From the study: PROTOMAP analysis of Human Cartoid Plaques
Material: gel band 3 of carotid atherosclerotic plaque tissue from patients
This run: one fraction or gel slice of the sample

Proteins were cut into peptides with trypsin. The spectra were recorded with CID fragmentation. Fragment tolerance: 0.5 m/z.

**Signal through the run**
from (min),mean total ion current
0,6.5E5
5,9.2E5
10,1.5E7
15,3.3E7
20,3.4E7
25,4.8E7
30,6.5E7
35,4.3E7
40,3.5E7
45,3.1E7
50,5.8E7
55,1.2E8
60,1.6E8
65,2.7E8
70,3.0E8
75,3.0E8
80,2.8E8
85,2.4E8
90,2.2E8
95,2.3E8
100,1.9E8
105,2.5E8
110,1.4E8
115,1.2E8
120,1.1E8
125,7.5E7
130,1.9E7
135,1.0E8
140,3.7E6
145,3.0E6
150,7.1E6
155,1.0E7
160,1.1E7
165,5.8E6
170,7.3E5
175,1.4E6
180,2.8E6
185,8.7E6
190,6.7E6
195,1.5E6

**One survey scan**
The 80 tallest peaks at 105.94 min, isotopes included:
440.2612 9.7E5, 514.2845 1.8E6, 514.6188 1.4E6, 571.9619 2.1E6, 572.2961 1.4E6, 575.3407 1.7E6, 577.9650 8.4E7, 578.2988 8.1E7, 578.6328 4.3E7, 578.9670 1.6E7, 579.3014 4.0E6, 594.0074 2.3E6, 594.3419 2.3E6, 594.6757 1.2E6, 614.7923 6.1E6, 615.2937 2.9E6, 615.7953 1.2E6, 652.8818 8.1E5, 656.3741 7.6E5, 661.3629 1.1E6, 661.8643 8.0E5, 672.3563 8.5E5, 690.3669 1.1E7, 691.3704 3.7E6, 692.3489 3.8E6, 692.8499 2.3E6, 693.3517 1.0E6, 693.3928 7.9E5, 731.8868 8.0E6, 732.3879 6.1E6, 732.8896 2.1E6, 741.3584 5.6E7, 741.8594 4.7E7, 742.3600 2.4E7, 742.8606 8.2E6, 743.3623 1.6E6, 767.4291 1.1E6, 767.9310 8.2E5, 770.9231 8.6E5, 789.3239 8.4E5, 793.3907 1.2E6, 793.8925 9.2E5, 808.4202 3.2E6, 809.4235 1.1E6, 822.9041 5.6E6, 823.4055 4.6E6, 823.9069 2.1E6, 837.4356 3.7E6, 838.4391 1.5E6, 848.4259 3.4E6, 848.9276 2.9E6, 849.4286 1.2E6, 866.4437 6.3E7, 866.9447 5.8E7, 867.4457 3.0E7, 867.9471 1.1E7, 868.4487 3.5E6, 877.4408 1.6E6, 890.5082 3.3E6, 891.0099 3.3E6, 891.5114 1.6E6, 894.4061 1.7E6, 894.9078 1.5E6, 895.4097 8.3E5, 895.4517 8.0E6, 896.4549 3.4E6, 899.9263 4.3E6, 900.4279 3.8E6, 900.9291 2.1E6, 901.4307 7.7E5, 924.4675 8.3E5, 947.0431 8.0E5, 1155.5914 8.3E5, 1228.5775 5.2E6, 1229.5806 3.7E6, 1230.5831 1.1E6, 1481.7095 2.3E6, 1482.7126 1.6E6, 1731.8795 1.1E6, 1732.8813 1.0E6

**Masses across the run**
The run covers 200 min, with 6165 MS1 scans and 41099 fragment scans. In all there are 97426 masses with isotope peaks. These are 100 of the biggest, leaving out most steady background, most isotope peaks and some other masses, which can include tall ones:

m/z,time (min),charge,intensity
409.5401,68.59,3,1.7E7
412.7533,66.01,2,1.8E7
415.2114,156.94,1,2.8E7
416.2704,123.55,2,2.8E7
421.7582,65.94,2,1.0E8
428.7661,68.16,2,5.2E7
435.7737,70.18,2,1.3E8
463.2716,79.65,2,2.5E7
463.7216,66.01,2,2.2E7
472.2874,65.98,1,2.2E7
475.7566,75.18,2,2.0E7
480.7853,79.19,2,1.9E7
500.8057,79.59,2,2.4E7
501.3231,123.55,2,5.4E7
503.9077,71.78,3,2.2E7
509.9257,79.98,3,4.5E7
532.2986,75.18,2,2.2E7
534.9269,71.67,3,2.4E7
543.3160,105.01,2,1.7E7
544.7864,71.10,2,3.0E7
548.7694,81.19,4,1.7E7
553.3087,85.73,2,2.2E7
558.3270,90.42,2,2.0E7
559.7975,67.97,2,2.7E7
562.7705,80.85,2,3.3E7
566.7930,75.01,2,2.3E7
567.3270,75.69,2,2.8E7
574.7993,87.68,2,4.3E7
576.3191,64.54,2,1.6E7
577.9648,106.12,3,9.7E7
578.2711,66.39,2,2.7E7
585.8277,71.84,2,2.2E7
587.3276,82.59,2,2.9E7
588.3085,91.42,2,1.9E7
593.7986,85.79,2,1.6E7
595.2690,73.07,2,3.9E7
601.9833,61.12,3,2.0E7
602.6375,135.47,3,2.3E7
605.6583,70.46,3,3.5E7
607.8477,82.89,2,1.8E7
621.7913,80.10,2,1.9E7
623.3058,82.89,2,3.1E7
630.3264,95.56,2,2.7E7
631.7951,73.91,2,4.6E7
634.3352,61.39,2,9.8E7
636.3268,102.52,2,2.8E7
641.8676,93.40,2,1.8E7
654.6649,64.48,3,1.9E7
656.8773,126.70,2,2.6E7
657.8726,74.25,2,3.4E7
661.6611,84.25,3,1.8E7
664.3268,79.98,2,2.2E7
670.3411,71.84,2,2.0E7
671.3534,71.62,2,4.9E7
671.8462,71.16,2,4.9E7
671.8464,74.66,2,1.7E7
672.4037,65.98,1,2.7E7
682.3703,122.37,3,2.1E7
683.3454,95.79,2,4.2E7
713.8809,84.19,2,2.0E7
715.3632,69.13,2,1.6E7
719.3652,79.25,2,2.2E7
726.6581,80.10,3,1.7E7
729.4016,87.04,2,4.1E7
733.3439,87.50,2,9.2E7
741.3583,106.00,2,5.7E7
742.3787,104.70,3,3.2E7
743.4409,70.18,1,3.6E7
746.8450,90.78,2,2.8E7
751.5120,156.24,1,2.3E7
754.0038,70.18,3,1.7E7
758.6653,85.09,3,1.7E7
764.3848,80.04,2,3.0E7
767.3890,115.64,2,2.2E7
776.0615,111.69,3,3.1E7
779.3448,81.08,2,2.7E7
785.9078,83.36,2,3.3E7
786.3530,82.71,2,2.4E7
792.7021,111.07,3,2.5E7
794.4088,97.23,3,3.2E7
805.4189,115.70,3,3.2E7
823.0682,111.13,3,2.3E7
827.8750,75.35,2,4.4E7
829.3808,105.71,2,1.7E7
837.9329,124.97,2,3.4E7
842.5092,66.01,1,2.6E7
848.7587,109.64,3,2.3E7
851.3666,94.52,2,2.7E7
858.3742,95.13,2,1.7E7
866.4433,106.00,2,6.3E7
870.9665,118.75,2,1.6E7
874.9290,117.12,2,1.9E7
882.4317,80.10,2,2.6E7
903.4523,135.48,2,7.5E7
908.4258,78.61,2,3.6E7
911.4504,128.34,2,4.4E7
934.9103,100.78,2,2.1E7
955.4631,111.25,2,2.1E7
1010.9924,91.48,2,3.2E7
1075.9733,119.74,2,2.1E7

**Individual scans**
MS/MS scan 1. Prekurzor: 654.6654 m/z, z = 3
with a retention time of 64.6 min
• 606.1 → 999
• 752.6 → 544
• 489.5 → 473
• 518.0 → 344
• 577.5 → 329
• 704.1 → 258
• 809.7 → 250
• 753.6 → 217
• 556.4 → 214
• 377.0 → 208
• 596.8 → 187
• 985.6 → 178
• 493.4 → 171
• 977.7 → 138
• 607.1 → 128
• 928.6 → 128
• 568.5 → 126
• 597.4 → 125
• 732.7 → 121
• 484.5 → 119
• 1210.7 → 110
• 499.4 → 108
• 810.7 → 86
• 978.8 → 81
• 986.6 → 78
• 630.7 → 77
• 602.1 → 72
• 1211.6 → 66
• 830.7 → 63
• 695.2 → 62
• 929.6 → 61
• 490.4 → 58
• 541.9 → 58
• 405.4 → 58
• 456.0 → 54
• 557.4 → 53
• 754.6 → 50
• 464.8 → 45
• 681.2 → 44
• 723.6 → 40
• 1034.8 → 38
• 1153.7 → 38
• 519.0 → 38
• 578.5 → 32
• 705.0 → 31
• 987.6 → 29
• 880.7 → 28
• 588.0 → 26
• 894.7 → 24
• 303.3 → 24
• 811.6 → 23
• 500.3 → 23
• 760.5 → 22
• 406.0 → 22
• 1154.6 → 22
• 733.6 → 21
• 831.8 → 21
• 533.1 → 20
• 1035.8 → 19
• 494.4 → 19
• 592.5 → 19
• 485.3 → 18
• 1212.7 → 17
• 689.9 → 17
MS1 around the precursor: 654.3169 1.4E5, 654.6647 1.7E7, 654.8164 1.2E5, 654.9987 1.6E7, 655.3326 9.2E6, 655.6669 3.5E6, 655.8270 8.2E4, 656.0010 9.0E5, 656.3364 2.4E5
Matched peaks:
| m/z | ion |
|---|---|
| 303.3 | y3 |
| 377.0 | y8^2 |
| 405.4 | y9^2 |
| 464.8 | b10^2 |
| 484.5 | b11-18^2 |
| 489.5 | y11^2 |
| 493.4 | b11^2 |
| 499.4 | y5 |
| 500.3 | y5 iso1 |
| 518.0 | y12^2 |
| 541.9 | b12^2 |
| 556.4 | y6 |
| 557.4 | y6 iso1 |
| 568.5 | b13-18^2 or y19^3 |
| 577.5 | b13^2 |
| 596.8 | b14-18^2 |
| 602.1 | y14^2 |
| 606.1 | b14^2 |
| 630.7 | y15^2 |
| 681.2 | y16^2 |
| 704.1 | b16^2 |
| 732.7 | b17^2 |
| 752.6 | y8 |
| 753.6 | y8 iso1 |
| 760.5 | b8 |
| 809.7 | y9 |
| 810.7 | y9 iso1 |
| 830.7 | b19^2 |
| 880.7 | y10 |
| 894.7 | b21^2 |
| 928.6 | b10 |
| 929.6 | b10 iso1 |
| 977.7 | y11 |
| 978.8 | y11 iso1 |
| 985.6 | b11 |
| 986.6 | b11 iso1 |
| 1034.8 | y12 |
| 1035.8 | y12 iso1 |
| 1153.7 | b13 |
| 1154.6 | b13 iso1 |
| 1210.7 | b14 |
| 1211.6 | b14 iso1 |
Potential peptides: {"SGDRGETGPAGPAGPVGPVGAR": "99%"}
Protein: Collagen alpha-1(I) chain (COL1A1, P02452)

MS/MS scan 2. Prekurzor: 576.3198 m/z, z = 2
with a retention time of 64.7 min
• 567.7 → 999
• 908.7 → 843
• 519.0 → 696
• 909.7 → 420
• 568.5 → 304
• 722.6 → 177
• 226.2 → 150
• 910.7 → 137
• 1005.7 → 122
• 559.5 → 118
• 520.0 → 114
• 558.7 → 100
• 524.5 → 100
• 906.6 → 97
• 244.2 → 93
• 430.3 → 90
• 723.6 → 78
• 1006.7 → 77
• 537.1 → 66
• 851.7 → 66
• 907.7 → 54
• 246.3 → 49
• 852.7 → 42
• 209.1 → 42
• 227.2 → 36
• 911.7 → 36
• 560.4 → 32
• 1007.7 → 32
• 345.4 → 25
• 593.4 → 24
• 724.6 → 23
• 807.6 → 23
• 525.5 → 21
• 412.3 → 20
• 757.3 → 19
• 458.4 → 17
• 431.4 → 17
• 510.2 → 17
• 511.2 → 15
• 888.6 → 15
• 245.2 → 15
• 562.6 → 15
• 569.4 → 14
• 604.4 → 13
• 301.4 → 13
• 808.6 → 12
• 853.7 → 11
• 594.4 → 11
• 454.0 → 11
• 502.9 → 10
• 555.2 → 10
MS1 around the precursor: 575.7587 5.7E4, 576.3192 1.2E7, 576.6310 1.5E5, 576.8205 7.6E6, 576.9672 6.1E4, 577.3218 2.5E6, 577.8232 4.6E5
Matched peaks:
| m/z | ion |
|---|---|
| 226.2 | b2-18 |
| 244.2 | b2 |
| 246.3 | y2 |
| 345.4 | y3 |
| 430.3 | b4 |
| 431.4 | b4 iso1 |
| 458.4 | y4 |
| 519.0 | y9^2 |
| 559.5 | y5 |
| 560.4 | y5 iso1 |
| 567.7 | prec-18^2 |
| 593.4 | b5 |
| 594.4 | b5 iso1 |
| 722.6 | y6 |
| 723.6 | y6 iso1 |
| 807.6 | b7 |
| 808.6 | b7 iso1 |
| 851.7 | y7 |
| 852.7 | y7 iso1 |
| 906.6 | b8 |
| 907.7 | b8 iso1 |
| 908.7 | y8 |
| 909.7 | y8 iso1 |
| 1005.7 | b9 |
| 1006.7 | b9 iso1 |
Potential peptides: {"DKGEYTLVVK": "99%"}
Protein: Filamin-A (FLNA, P21333)

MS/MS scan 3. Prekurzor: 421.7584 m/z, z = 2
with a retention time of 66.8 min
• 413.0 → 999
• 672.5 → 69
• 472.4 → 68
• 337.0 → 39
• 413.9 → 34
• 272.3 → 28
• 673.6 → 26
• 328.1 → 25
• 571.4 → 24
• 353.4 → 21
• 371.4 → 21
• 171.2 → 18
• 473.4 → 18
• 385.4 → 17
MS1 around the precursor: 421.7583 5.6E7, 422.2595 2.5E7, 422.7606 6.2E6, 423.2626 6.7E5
Matched peaks:
| m/z | ion |
|---|---|
| 171.2 | b2 |
| 337.0 | y6^2 |
| 353.4 | b4-18 |
| 371.4 | b4 |
| 385.4 | y3 |
| 413.0 | prec-18^2 |
| 472.4 | y4 |
| 473.4 | y4 iso1 |
| 672.5 | y6 |
| 673.6 | y6 iso1 |
Potential peptides: {"VATVSLPR": "99%"}
Protein: Trypsin (P00761, Sus scrofa), a common contaminant

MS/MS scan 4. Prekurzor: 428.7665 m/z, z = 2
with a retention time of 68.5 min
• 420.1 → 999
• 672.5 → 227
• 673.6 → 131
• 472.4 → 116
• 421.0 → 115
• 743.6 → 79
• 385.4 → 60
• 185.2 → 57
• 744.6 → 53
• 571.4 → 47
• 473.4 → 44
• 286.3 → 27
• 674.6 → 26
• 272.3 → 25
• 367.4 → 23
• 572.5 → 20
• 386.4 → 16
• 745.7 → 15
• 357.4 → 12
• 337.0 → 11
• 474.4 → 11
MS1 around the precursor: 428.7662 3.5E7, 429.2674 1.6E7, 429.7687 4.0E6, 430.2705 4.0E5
Matched peaks:
| m/z | ion |
|---|---|
| 272.3 | y2 |
| 286.3 | a3 |
| 420.1 | prec-18^2 |
| 472.4 | y4 or b5 |
Potential peptides: {"VTIASLPR": "65%"}
Protein: Inositol 1,4,5-triphosphate receptor associated 2 (IRAG2, Q12912), if the peptide is right

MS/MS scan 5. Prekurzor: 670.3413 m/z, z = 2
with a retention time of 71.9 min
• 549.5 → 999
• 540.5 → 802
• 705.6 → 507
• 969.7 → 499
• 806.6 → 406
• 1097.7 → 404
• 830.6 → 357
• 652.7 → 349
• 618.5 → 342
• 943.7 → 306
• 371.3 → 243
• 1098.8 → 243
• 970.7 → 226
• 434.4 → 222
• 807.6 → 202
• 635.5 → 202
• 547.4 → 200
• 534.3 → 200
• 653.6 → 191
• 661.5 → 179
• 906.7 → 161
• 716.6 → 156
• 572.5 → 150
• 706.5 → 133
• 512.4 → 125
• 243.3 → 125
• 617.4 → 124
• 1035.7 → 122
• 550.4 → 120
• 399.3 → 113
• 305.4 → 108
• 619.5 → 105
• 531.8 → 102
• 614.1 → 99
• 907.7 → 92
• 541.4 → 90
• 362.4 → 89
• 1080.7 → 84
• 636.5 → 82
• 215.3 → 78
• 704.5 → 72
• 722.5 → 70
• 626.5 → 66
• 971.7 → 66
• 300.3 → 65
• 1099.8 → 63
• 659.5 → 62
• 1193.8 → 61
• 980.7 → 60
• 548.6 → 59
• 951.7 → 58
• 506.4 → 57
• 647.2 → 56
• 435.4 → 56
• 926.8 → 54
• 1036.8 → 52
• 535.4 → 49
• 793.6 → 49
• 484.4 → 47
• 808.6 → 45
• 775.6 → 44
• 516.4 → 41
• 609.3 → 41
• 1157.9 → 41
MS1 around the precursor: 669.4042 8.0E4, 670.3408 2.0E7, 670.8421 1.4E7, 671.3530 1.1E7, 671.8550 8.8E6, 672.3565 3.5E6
Matched peaks:
| m/z | ion |
|---|---|
| 215.3 | a2 |
| 243.3 | b2 |
| 305.4 | y3 |
| 371.3 | b3 |
| 434.4 | y4 |
| 435.4 | y4 iso1 |
| 506.4 | a4 |
| 516.4 | b4-18 |
| 534.3 | b4 |
| 535.4 | b4 iso1 |
| 540.5 | y10-18^2 |
| 547.4 | y5 |
| 548.6 | y5 iso1 |
| 549.5 | y10^2 |
| 614.1 | y11^2 |
| 617.4 | b5-18 |
| 618.5 | y6 |
| 619.5 | y6 iso1 |
| 635.5 | b5 |
| 636.5 | b5 iso1 |
| 661.5 | prec-18^2 |
| 704.5 | b6-18 |
| 705.6 | y7 |
| 706.5 | y7 iso1 |
| 722.5 | b6 |
| 775.6 | b7-18 |
| 793.6 | b7 |
| 806.6 | y8 |
| 807.6 | y8 iso1 |
| 906.7 | b8 |
| 907.7 | b8 iso1 |
| 951.7 | y9-18 |
| 969.7 | y9 |
| 970.7 | y9 iso1 |
| 1035.7 | b9 |
| 1036.8 | b9 iso1 |
| 1080.7 | y10-17 |
| 1097.7 | y10 |
| 1098.8 | y10 iso1 |
| 1193.8 | b11 |
Potential peptides: {"LEQYTSAIEGTK": "99%"}
Protein: Caldesmon (CALD1, Q05682)

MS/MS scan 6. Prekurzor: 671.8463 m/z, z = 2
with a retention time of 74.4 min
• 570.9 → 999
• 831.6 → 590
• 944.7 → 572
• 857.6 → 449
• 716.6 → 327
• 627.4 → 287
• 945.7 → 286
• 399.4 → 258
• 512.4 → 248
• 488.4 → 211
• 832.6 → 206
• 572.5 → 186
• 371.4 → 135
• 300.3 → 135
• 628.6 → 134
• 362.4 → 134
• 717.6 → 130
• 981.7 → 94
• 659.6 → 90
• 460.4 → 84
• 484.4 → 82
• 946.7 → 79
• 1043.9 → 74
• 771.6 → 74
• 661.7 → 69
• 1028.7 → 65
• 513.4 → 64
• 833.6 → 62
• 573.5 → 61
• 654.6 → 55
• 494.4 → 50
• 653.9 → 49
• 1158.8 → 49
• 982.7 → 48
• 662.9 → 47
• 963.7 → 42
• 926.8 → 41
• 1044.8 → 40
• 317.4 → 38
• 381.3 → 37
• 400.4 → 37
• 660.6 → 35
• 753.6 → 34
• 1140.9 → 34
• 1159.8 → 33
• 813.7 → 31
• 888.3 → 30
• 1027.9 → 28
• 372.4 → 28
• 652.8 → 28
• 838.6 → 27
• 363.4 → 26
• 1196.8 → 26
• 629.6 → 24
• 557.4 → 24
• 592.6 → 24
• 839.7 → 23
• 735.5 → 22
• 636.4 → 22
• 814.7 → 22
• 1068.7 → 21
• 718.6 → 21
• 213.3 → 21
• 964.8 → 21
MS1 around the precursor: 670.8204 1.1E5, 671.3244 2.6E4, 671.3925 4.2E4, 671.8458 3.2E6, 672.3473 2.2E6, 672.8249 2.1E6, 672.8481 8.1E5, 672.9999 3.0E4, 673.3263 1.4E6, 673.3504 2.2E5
Matched peaks:
| m/z | ion |
|---|---|
| 300.3 | b3 |
| 362.4 | y3 |
| 363.4 | y3 iso1 |
| 371.4 | a4 |
| 381.3 | b4-18 |
| 399.4 | b4 |
| 400.4 | b4 iso1 |
| 484.4 | a5 |
| 494.4 | b5-18 |
| 512.4 | b5 |
| 513.4 | b5 iso1 |
| 572.5 | y5 |
| 573.5 | y5 iso1 |
| 627.4 | b6 |
| 628.6 | b6 iso1 |
| 659.6 | y6 |
| 660.6 | y6 iso1 |
| 716.6 | y7 |
| 717.6 | y7 iso1 |
| 753.6 | b8-18 |
| 771.6 | b8 |
| 813.7 | y8-18 |
| 831.6 | y8 |
| 832.6 | y8 iso1 |
| 944.7 | y9 |
| 945.7 | y9 iso1 |
| 963.7 | b10-18 |
| 964.8 | b10-18 iso1 |
| 981.7 | b10 |
| 982.7 | b10 iso1 |
| 1043.9 | y10 |
| 1044.8 | y10 iso1 |
| 1068.7 | b11 |
| 1140.9 | y11-18 |
| 1158.8 | y11 |
| 1159.8 | y11 iso1 |
| 1196.8 | b12 |
Potential peptides: {"SPDVIN[Deamidated]GSPISQK": "99%"}
Protein: Complement factor H (CFH, P08603)

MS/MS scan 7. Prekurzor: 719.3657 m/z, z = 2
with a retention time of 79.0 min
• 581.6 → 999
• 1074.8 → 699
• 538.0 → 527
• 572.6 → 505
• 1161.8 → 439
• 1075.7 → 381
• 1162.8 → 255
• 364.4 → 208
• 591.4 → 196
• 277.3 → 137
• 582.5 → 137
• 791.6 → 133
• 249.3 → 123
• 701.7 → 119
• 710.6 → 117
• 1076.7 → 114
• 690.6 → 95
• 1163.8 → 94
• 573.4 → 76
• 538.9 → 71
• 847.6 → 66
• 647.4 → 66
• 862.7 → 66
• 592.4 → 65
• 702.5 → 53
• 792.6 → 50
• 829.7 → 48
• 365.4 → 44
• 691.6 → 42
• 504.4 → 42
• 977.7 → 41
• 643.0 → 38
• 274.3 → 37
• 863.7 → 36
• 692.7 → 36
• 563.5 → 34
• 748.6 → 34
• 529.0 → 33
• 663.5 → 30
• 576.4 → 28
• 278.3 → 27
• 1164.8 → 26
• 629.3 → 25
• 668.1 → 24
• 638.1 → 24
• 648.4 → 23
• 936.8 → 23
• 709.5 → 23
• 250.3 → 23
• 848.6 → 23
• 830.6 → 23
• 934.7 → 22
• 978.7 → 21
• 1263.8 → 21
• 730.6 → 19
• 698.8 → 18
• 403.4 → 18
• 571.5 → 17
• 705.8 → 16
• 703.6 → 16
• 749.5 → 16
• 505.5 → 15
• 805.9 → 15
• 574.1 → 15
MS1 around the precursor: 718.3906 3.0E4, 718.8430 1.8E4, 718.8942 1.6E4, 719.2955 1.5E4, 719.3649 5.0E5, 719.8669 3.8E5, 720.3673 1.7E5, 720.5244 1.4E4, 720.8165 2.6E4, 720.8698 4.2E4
Matched peaks:
| m/z | ion |
|---|---|
| 249.3 | a2 |
| 274.3 | y2 |
| 277.3 | b2 |
| 364.4 | b3 |
| 365.4 | b3 iso1 |
| 403.4 | y3 |
| 504.4 | y4 |
| 505.5 | y4 iso1 |
| 538.0 | y10^2 |
| 572.6 | y11-18^2 |
| 576.4 | b5 |
| 581.6 | y11^2 |
| 591.4 | y5 |
| 592.4 | y5 iso1 |
| 638.1 | y12^2 |
| 647.4 | b6 |
| 648.4 | b6 iso1 |
| 690.6 | y6 |
| 691.6 | y6 iso1 |
| 710.6 | prec-18^2 |
| 730.6 | b7-18 |
| 748.6 | b7 |
| 749.5 | b7 iso1 |
| 791.6 | y7 |
| 792.6 | y7 iso1 |
| 829.7 | b8-18 |
| 847.6 | b8 |
| 848.6 | b8 iso1 |
| 862.7 | y8 |
| 863.7 | y8 iso1 |
| 934.7 | b9 |
| 977.7 | y9 |
| 978.7 | y9 iso1 |
| 1074.8 | y10 |
| 1075.7 | y10 iso1 |
| 1161.8 | y11 |
| 1162.8 | y11 iso1 |
| 1263.8 | b12 |
Potential peptides: {"YLSPDATVSTEVR": "99%"}
Protein: Adipocyte enhancer-binding protein 1 (AEBP1, Q8IUX7)

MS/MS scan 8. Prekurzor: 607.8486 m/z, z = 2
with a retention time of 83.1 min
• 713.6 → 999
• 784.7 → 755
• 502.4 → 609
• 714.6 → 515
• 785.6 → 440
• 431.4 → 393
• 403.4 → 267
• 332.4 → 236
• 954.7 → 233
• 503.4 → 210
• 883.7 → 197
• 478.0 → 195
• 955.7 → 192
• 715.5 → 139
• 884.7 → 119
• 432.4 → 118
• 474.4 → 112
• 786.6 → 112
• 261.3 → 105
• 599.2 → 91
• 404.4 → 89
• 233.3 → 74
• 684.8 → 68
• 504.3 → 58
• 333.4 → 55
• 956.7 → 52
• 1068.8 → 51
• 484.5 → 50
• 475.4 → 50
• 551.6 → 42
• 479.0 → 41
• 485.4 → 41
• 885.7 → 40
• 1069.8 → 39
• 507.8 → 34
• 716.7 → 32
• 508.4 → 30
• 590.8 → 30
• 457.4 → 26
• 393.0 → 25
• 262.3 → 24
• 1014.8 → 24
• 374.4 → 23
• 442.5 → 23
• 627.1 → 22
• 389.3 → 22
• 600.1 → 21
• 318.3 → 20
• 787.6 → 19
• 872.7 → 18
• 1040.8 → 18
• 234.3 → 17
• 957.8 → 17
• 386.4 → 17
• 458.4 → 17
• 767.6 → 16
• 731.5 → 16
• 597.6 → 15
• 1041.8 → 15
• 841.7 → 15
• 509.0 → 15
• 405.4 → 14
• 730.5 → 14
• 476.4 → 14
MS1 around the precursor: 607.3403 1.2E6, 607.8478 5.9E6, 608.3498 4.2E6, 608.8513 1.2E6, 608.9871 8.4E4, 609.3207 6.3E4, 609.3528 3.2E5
Matched peaks:
| m/z | ion |
|---|---|
| 233.3 | a2 |
| 261.3 | b2 |
| 332.4 | b3 |
| 374.4 | y3 |
| 393.0 | y7^2 |
| 403.4 | a4 |
| 431.4 | b4 |
| 432.4 | b4 iso1 |
| 442.5 | y8^2 |
| 474.4 | a5 |
| 478.0 | y9^2 |
| 502.4 | y4 or b5 |
| 551.6 | y10^2 |
| 599.2 | prec-18^2 |
| 713.6 | y6 |
| 714.6 | y6 iso1 |
| 784.7 | y7 |
| 785.6 | y7 iso1 |
| 883.7 | y8 |
| 884.7 | y8 iso1 |
| 954.7 | y9 |
| 1068.8 | b10 |
| 1069.8 | b10 iso1 |
Potential peptides: {"LFAVAPNQNLK": "99%"}
Protein: Collagen alpha-2(VI) chain (COL6A2, P12110)

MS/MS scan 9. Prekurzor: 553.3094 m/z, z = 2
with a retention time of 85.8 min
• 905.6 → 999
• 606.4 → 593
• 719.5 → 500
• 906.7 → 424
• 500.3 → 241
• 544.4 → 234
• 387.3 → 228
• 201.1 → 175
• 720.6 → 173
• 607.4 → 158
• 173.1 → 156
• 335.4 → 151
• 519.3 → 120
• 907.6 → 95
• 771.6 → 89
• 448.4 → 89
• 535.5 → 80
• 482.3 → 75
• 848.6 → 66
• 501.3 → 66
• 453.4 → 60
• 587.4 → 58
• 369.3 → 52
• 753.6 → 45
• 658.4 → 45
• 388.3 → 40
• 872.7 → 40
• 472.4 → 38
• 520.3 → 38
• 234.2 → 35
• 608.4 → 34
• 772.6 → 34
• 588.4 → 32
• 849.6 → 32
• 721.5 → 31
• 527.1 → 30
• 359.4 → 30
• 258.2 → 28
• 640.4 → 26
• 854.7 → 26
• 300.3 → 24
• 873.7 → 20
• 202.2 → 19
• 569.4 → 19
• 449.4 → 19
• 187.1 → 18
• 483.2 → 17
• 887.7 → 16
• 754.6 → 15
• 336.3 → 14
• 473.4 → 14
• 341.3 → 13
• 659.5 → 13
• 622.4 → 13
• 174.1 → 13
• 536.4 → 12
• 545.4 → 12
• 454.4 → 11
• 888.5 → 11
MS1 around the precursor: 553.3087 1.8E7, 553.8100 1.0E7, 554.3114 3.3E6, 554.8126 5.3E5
Matched peaks:
| m/z | ion |
|---|---|
| 173.1 | a2 |
| 201.1 | b2 |
| 234.2 | y2 |
| 258.2 | b3 |
| 335.4 | y3 |
| 359.4 | a4 |
| 369.3 | b4-18 |
| 387.3 | b4 |
| 388.3 | b4 iso1 |
| 448.4 | y4 |
| 449.4 | y4 iso1 |
| 453.4 | y9^2 |
| 472.4 | a5 |
| 482.3 | b5-18 |
| 483.2 | b5-18 iso1 |
| 500.3 | b5 |
| 519.3 | y5 |
| 520.3 | y5 iso1 |
| 544.4 | prec-18^2 |
| 587.4 | b6 |
| 606.4 | y6 |
| 607.4 | y6 iso1 |
| 640.4 | b7-18 |
| 658.4 | b7 |
| 659.5 | b7 iso1 |
| 719.5 | y7 |
| 720.6 | y7 iso1 |
| 753.6 | b8-18 |
| 754.6 | b8-18 iso1 |
| 771.6 | b8 |
| 772.6 | b8 iso1 |
| 848.6 | y8 |
| 849.6 | y8 iso1 |
| 854.7 | b9-18 |
| 872.7 | b9 |
| 873.7 | b9 iso1 |
| 905.6 | y9 |
| 906.7 | y9 iso1 |
Potential peptides: {"SLGEISALTSK": "99%"}
Protein: Vinculin (VCL, P18206)

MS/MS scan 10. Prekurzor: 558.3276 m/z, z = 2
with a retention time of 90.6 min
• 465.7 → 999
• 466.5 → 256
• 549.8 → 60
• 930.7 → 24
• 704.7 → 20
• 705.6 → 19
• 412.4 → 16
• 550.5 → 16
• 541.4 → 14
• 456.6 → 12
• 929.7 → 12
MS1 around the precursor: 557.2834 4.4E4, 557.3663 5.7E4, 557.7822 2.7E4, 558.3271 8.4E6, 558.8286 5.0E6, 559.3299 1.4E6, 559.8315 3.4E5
Matched peaks:
| m/z | ion |
|---|---|
| 412.4 | b5 |
| 456.6 | y4 |
| 465.7 | y9^2 |
| 549.8 | prec-18^2 |
Potential peptides: {"VSPGAFTPLVK": "90%"}
Protein: Decorin (DCN, P07585)

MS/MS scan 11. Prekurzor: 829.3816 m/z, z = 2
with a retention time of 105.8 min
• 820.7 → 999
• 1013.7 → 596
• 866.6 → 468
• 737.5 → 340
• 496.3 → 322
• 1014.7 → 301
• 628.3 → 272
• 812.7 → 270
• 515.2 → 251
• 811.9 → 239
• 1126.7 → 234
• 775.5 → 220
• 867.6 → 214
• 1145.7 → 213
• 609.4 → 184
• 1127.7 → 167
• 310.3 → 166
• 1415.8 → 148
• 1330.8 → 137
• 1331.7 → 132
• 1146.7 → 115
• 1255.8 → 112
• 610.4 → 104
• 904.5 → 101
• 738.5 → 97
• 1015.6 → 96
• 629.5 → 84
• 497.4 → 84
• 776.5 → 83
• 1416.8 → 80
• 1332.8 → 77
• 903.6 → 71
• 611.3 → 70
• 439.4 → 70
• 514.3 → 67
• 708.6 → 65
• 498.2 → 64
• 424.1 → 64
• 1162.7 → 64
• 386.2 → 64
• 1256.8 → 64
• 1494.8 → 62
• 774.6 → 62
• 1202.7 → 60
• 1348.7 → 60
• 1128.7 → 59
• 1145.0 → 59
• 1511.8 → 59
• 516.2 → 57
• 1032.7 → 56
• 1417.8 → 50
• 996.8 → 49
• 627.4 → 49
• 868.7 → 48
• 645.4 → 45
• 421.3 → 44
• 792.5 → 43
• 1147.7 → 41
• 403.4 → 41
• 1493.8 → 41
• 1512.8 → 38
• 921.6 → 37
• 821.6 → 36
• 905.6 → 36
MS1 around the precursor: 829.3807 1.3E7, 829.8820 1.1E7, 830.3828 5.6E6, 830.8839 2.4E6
Matched peaks:
| m/z | ion |
|---|---|
| 310.3 | y2 |
| 386.2 | b3-17 |
| 403.4 | b3 |
| 421.3 | y3-18 |
| 439.4 | y3 |
| 496.3 | y4 |
| 497.4 | y4 iso1 |
| 514.3 | b4-18 |
| 515.2 | b4-17 |
| 516.2 | b4-17 iso1 |
| 609.4 | y5 |
| 627.4 | b5-18 |
| 628.3 | b5-17 |
| 629.5 | b5-17 iso1 |
| 645.4 | b5 |
| 708.6 | y11^2 |
| 737.5 | y6 |
| 738.5 | y6 iso1 |
| 774.6 | b6-18 |
| 775.5 | b6-17 |
| 776.5 | b6-17 iso1 |
| 792.5 | b6 |
| 820.7 | prec-18^2 |
| 866.6 | y7 |
| 867.6 | y7 iso1 |
| 903.6 | b7-18 |
| 904.5 | b7-17 |
| 905.6 | b7-17 iso1 |
| 921.6 | b7 |
| 1013.7 | y8 |
| 1014.7 | y8 iso1 |
| 1032.7 | b8-17 |
| 1126.7 | y9 |
| 1127.7 | y9 iso1 |
| 1145.7 | b9-17 |
| 1146.7 | b9-17 iso1 |
| 1162.7 | b9 |
| 1202.7 | b10-17 |
| 1255.8 | y10 |
| 1256.8 | y10 iso1 |
| 1330.8 | b11-18 |
| 1348.7 | b11 |
| 1415.8 | y11 |
| 1416.8 | y11 iso1 |
| 1493.8 | b12-18 |
| 1494.8 | b12-17 |
Potential peptides: {"QNC[Carbamidomethyl]ELFEQLGEYK": "99%"}
Protein: Albumin (ALB, P02768)

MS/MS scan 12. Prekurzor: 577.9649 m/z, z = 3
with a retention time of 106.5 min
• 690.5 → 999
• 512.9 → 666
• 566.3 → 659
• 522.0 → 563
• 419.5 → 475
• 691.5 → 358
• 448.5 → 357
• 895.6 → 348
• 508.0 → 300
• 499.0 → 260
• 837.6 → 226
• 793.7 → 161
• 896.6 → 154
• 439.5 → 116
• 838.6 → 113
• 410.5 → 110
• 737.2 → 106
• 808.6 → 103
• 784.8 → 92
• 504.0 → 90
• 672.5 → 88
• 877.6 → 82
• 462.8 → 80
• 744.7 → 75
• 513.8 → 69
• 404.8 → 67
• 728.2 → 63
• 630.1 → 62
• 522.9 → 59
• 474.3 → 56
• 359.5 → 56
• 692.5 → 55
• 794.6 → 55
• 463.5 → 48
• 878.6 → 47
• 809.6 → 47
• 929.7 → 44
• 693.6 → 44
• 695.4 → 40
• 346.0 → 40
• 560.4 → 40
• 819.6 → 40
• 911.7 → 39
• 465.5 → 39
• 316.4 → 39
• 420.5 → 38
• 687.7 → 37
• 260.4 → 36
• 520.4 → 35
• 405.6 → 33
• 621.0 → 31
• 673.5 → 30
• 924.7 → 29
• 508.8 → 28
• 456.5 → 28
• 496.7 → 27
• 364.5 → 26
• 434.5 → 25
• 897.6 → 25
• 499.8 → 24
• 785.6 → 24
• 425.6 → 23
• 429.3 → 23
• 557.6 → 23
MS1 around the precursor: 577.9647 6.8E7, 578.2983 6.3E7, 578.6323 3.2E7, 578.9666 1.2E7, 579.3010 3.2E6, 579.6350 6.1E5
Matched peaks:
| m/z | ion |
|---|---|
| 439.5 | b9^2 |
| 462.8 | y14^3 |
| 737.2 | y15^2 |
| 877.6 | b9 |
| 878.6 | b9 iso1 |
Potential peptides: {"GDSSTARMAIAPSAGALR": "35%"}
Protein: Putative PWWP domain-containing DNA repair factor 4 (PWWP4, A0A494C071), if the peptide is right

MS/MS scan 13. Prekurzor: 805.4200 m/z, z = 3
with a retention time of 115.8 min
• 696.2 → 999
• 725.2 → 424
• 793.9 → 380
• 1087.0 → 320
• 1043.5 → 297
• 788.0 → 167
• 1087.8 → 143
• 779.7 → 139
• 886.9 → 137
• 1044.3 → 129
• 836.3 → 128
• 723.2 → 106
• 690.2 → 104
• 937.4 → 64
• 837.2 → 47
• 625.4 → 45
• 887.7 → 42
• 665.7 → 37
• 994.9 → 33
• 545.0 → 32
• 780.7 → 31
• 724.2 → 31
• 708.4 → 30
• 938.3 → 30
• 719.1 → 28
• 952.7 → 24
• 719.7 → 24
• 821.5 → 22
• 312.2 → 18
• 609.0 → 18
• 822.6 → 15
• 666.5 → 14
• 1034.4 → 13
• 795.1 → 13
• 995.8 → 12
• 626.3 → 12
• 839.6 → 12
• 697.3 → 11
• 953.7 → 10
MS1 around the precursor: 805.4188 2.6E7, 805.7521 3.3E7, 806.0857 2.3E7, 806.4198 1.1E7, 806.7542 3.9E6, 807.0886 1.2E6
Matched peaks:
| m/z | ion |
|---|---|
| 545.0 | y9^2 |
| 665.7 | y11^2 |
| 696.2 | y18^3 |
| 723.2 | y12^2 |
| 779.7 | y13^2 |
| 836.3 | y14^2 |
| 886.9 | y15^2 |
| 937.4 | y16^2 |
| 994.9 | y17^2 |
| 1043.5 | y18^2 |
| 1087.0 | y19^2 |
Potential peptides: {"EISPDTTLLDLQNNDISELRK": "99%"}
Protein: Biglycan (BGN, P21810)

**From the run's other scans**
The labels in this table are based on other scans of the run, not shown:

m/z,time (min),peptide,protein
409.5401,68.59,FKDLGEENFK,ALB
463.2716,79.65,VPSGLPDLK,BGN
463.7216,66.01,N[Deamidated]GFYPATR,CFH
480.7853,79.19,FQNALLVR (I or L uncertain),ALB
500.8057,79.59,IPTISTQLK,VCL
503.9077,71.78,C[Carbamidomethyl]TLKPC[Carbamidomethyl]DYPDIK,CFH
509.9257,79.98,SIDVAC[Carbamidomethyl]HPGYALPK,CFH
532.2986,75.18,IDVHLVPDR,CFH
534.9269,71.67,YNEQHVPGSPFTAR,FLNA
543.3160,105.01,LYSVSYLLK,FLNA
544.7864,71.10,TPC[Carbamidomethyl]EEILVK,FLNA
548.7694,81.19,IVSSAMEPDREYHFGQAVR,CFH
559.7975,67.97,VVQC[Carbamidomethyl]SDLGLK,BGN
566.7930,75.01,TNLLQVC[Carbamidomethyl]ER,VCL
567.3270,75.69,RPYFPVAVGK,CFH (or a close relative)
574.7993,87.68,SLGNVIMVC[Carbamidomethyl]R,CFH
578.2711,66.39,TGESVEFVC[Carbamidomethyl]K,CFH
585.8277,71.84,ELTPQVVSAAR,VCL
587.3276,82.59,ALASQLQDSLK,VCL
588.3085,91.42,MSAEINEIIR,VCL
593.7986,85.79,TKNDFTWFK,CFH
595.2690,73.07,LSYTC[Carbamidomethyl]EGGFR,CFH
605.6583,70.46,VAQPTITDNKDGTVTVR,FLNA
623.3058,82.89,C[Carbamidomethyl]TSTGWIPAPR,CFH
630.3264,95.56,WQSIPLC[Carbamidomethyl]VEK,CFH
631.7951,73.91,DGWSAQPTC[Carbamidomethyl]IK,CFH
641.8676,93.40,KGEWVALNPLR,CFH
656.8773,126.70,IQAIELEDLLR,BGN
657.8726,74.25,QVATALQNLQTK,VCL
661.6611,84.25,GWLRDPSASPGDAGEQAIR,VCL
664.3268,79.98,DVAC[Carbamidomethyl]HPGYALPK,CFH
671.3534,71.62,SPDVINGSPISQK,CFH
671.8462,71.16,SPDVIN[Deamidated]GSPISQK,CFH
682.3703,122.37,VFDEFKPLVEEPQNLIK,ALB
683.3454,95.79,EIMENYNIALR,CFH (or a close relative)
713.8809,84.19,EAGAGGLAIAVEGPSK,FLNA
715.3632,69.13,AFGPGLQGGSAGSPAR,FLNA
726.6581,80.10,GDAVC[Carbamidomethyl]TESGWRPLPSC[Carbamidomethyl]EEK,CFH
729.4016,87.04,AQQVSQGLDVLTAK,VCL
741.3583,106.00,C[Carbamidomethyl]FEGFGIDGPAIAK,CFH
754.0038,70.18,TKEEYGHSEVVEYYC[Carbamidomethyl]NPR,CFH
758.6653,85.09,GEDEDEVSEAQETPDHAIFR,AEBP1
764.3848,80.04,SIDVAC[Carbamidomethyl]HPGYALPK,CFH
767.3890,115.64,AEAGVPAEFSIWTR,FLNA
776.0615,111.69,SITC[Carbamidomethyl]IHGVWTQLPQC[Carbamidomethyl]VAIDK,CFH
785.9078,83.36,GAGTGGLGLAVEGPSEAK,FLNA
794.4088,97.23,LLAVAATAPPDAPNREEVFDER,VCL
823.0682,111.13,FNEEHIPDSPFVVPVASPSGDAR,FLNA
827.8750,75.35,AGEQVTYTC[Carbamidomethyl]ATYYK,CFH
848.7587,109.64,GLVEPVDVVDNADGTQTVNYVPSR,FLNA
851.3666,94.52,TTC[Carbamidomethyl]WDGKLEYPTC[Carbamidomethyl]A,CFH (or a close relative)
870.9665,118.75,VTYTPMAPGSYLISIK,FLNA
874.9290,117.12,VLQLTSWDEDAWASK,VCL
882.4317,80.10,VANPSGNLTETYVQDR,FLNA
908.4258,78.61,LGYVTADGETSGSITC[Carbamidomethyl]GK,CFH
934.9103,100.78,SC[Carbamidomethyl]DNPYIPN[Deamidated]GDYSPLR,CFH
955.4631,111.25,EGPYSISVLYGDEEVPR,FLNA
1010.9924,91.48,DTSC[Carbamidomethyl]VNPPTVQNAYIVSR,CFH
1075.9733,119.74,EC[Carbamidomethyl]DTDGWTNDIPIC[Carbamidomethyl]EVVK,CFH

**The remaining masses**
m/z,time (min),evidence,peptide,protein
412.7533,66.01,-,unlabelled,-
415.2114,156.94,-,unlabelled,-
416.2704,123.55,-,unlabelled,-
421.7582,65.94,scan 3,VATVSLPR,"Trypsin (P00761) of Sus scrofa, a contaminant"
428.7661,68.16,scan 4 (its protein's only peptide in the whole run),VTIASLPR (uncertain),"IRAG2, if the peptide is right (rests on one peptide)"
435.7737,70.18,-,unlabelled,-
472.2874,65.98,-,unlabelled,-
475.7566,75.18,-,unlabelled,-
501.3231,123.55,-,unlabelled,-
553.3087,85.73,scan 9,SLGEISALTSK,VCL
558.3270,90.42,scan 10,VSPGAFTPLVK,DCN
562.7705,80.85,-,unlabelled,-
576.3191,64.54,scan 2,DKGEYTLVVK,FLNA
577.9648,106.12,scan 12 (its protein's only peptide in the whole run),GDSSTARMAIAPSAGALR (only a guess),"PWWP4, if the peptide is right (rests on one peptide)"
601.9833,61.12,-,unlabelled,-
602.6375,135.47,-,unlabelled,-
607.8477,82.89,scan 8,LFAVAPNQNLK,COL6A2
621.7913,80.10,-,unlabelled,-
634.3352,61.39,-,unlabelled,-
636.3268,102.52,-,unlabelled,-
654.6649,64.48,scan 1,SGDRGETGPAGPAGPVGPVGAR,COL1A1
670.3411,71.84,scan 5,LEQYTSAIEGTK,CALD1
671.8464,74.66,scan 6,SPDVIN[Deamidated]GSPISQK,CFH
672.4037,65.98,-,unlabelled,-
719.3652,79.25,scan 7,YLSPDATVSTEVR,AEBP1
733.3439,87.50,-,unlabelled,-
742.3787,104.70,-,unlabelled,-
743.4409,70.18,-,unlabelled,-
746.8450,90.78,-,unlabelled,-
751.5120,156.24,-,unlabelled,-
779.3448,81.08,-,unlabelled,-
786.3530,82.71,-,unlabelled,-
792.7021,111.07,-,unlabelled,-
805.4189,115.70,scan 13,EISPDTTLLDLQNNDISELRK,BGN
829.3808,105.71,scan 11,QNC[Carbamidomethyl]ELFEQLGEYK,ALB
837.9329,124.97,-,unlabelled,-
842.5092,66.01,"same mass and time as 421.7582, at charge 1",VATVSLPR,"Trypsin (P00761) of Sus scrofa, a contaminant"
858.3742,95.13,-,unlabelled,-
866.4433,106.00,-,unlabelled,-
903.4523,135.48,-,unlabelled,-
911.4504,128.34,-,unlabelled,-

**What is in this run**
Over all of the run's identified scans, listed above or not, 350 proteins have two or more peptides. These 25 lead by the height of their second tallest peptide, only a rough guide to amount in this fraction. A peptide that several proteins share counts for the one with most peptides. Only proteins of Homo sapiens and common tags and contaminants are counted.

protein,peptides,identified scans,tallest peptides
"Trypsin (P00761, Sus scrofa), a common contaminant",10,97,1.0E8 5.2E7 1.5E7
"Complement factor H (CFH, P08603)",99,1216,5.7E7 4.9E7 4.6E7
"Filamin-A (FLNA, P21333)",158,750,3.9E7 3.5E7 3.3E7
"Vinculin (VCL, P18206)",95,551,4.1E7 3.4E7 3.2E7
"Biglycan (BGN, P21810)",26,201,3.2E7 2.7E7 2.6E7
"Albumin (ALB, P02768)",48,363,2.7E7 2.1E7 1.9E7
"Adipocyte enhancer-binding protein 1 (AEBP1, Q8IUX7)",40,183,2.2E7 1.7E7 1.3E7
"Tenascin (TNC, P24821)",91,468,1.6E7 1.6E7 1.5E7
"Collagen alpha-1(VI) chain (COL6A1, P12109)",40,143,1.6E7 1.6E7 1.5E7
"Fibronectin (FN1, P02751)",74,313,1.3E7 1.3E7 1.3E7
"Keratin, type II cytoskeletal 1 (KRT1, P04264), a common contaminant",37,167,1.6E7 1.2E7 8.0E6
"Collagen alpha-1(V) chain (COL5A1, P20908)",10,46,1.2E7 1.2E7 8.5E6
"Thrombospondin-1 (THBS1, P07996)",45,190,1.2E7 1.1E7 1.0E7
"Ceruloplasmin (CP, P00450)",41,160,1.4E7 1.1E7 7.6E6
"Collagen alpha-2(VI) chain (COL6A2, P12110)",29,122,1.8E7 9.8E6 7.7E6
"Decorin (DCN, P07585)",16,82,2.0E7 9.6E6 6.8E6
"Caldesmon (CALD1, Q05682)",48,209,2.0E7 9.3E6 7.9E6
"Collagen alpha-1(I) chain (COL1A1, P02452)",37,166,1.9E7 9.0E6 8.0E6
"Versican core protein (VCAN, P13611)",25,78,1.3E7 8.5E6 8.2E6
"Basement membrane-specific heparan sulfate proteoglycan core protein (HSPG2, P98160)",100,322,9.4E6 8.2E6 5.7E6
"Neuroblast differentiation-associated protein AHNAK (AHNAK, Q09666)",217,435,1.1E7 8.0E6 4.3E6
"Talin-1 (TLN1, Q9Y490)",114,396,7.9E6 7.2E6 5.9E6
"Collagen alpha-3(VI) chain (COL6A3, P12111)",93,292,8.0E6 6.2E6 5.7E6
"Nidogen-2 (NID2, Q14112)",35,116,6.7E6 6.0E6 5.3E6
"Immunoglobulin heavy constant gamma 3 (IGHG3, P01860)",17,85,6.1E6 5.9E6 5.2E6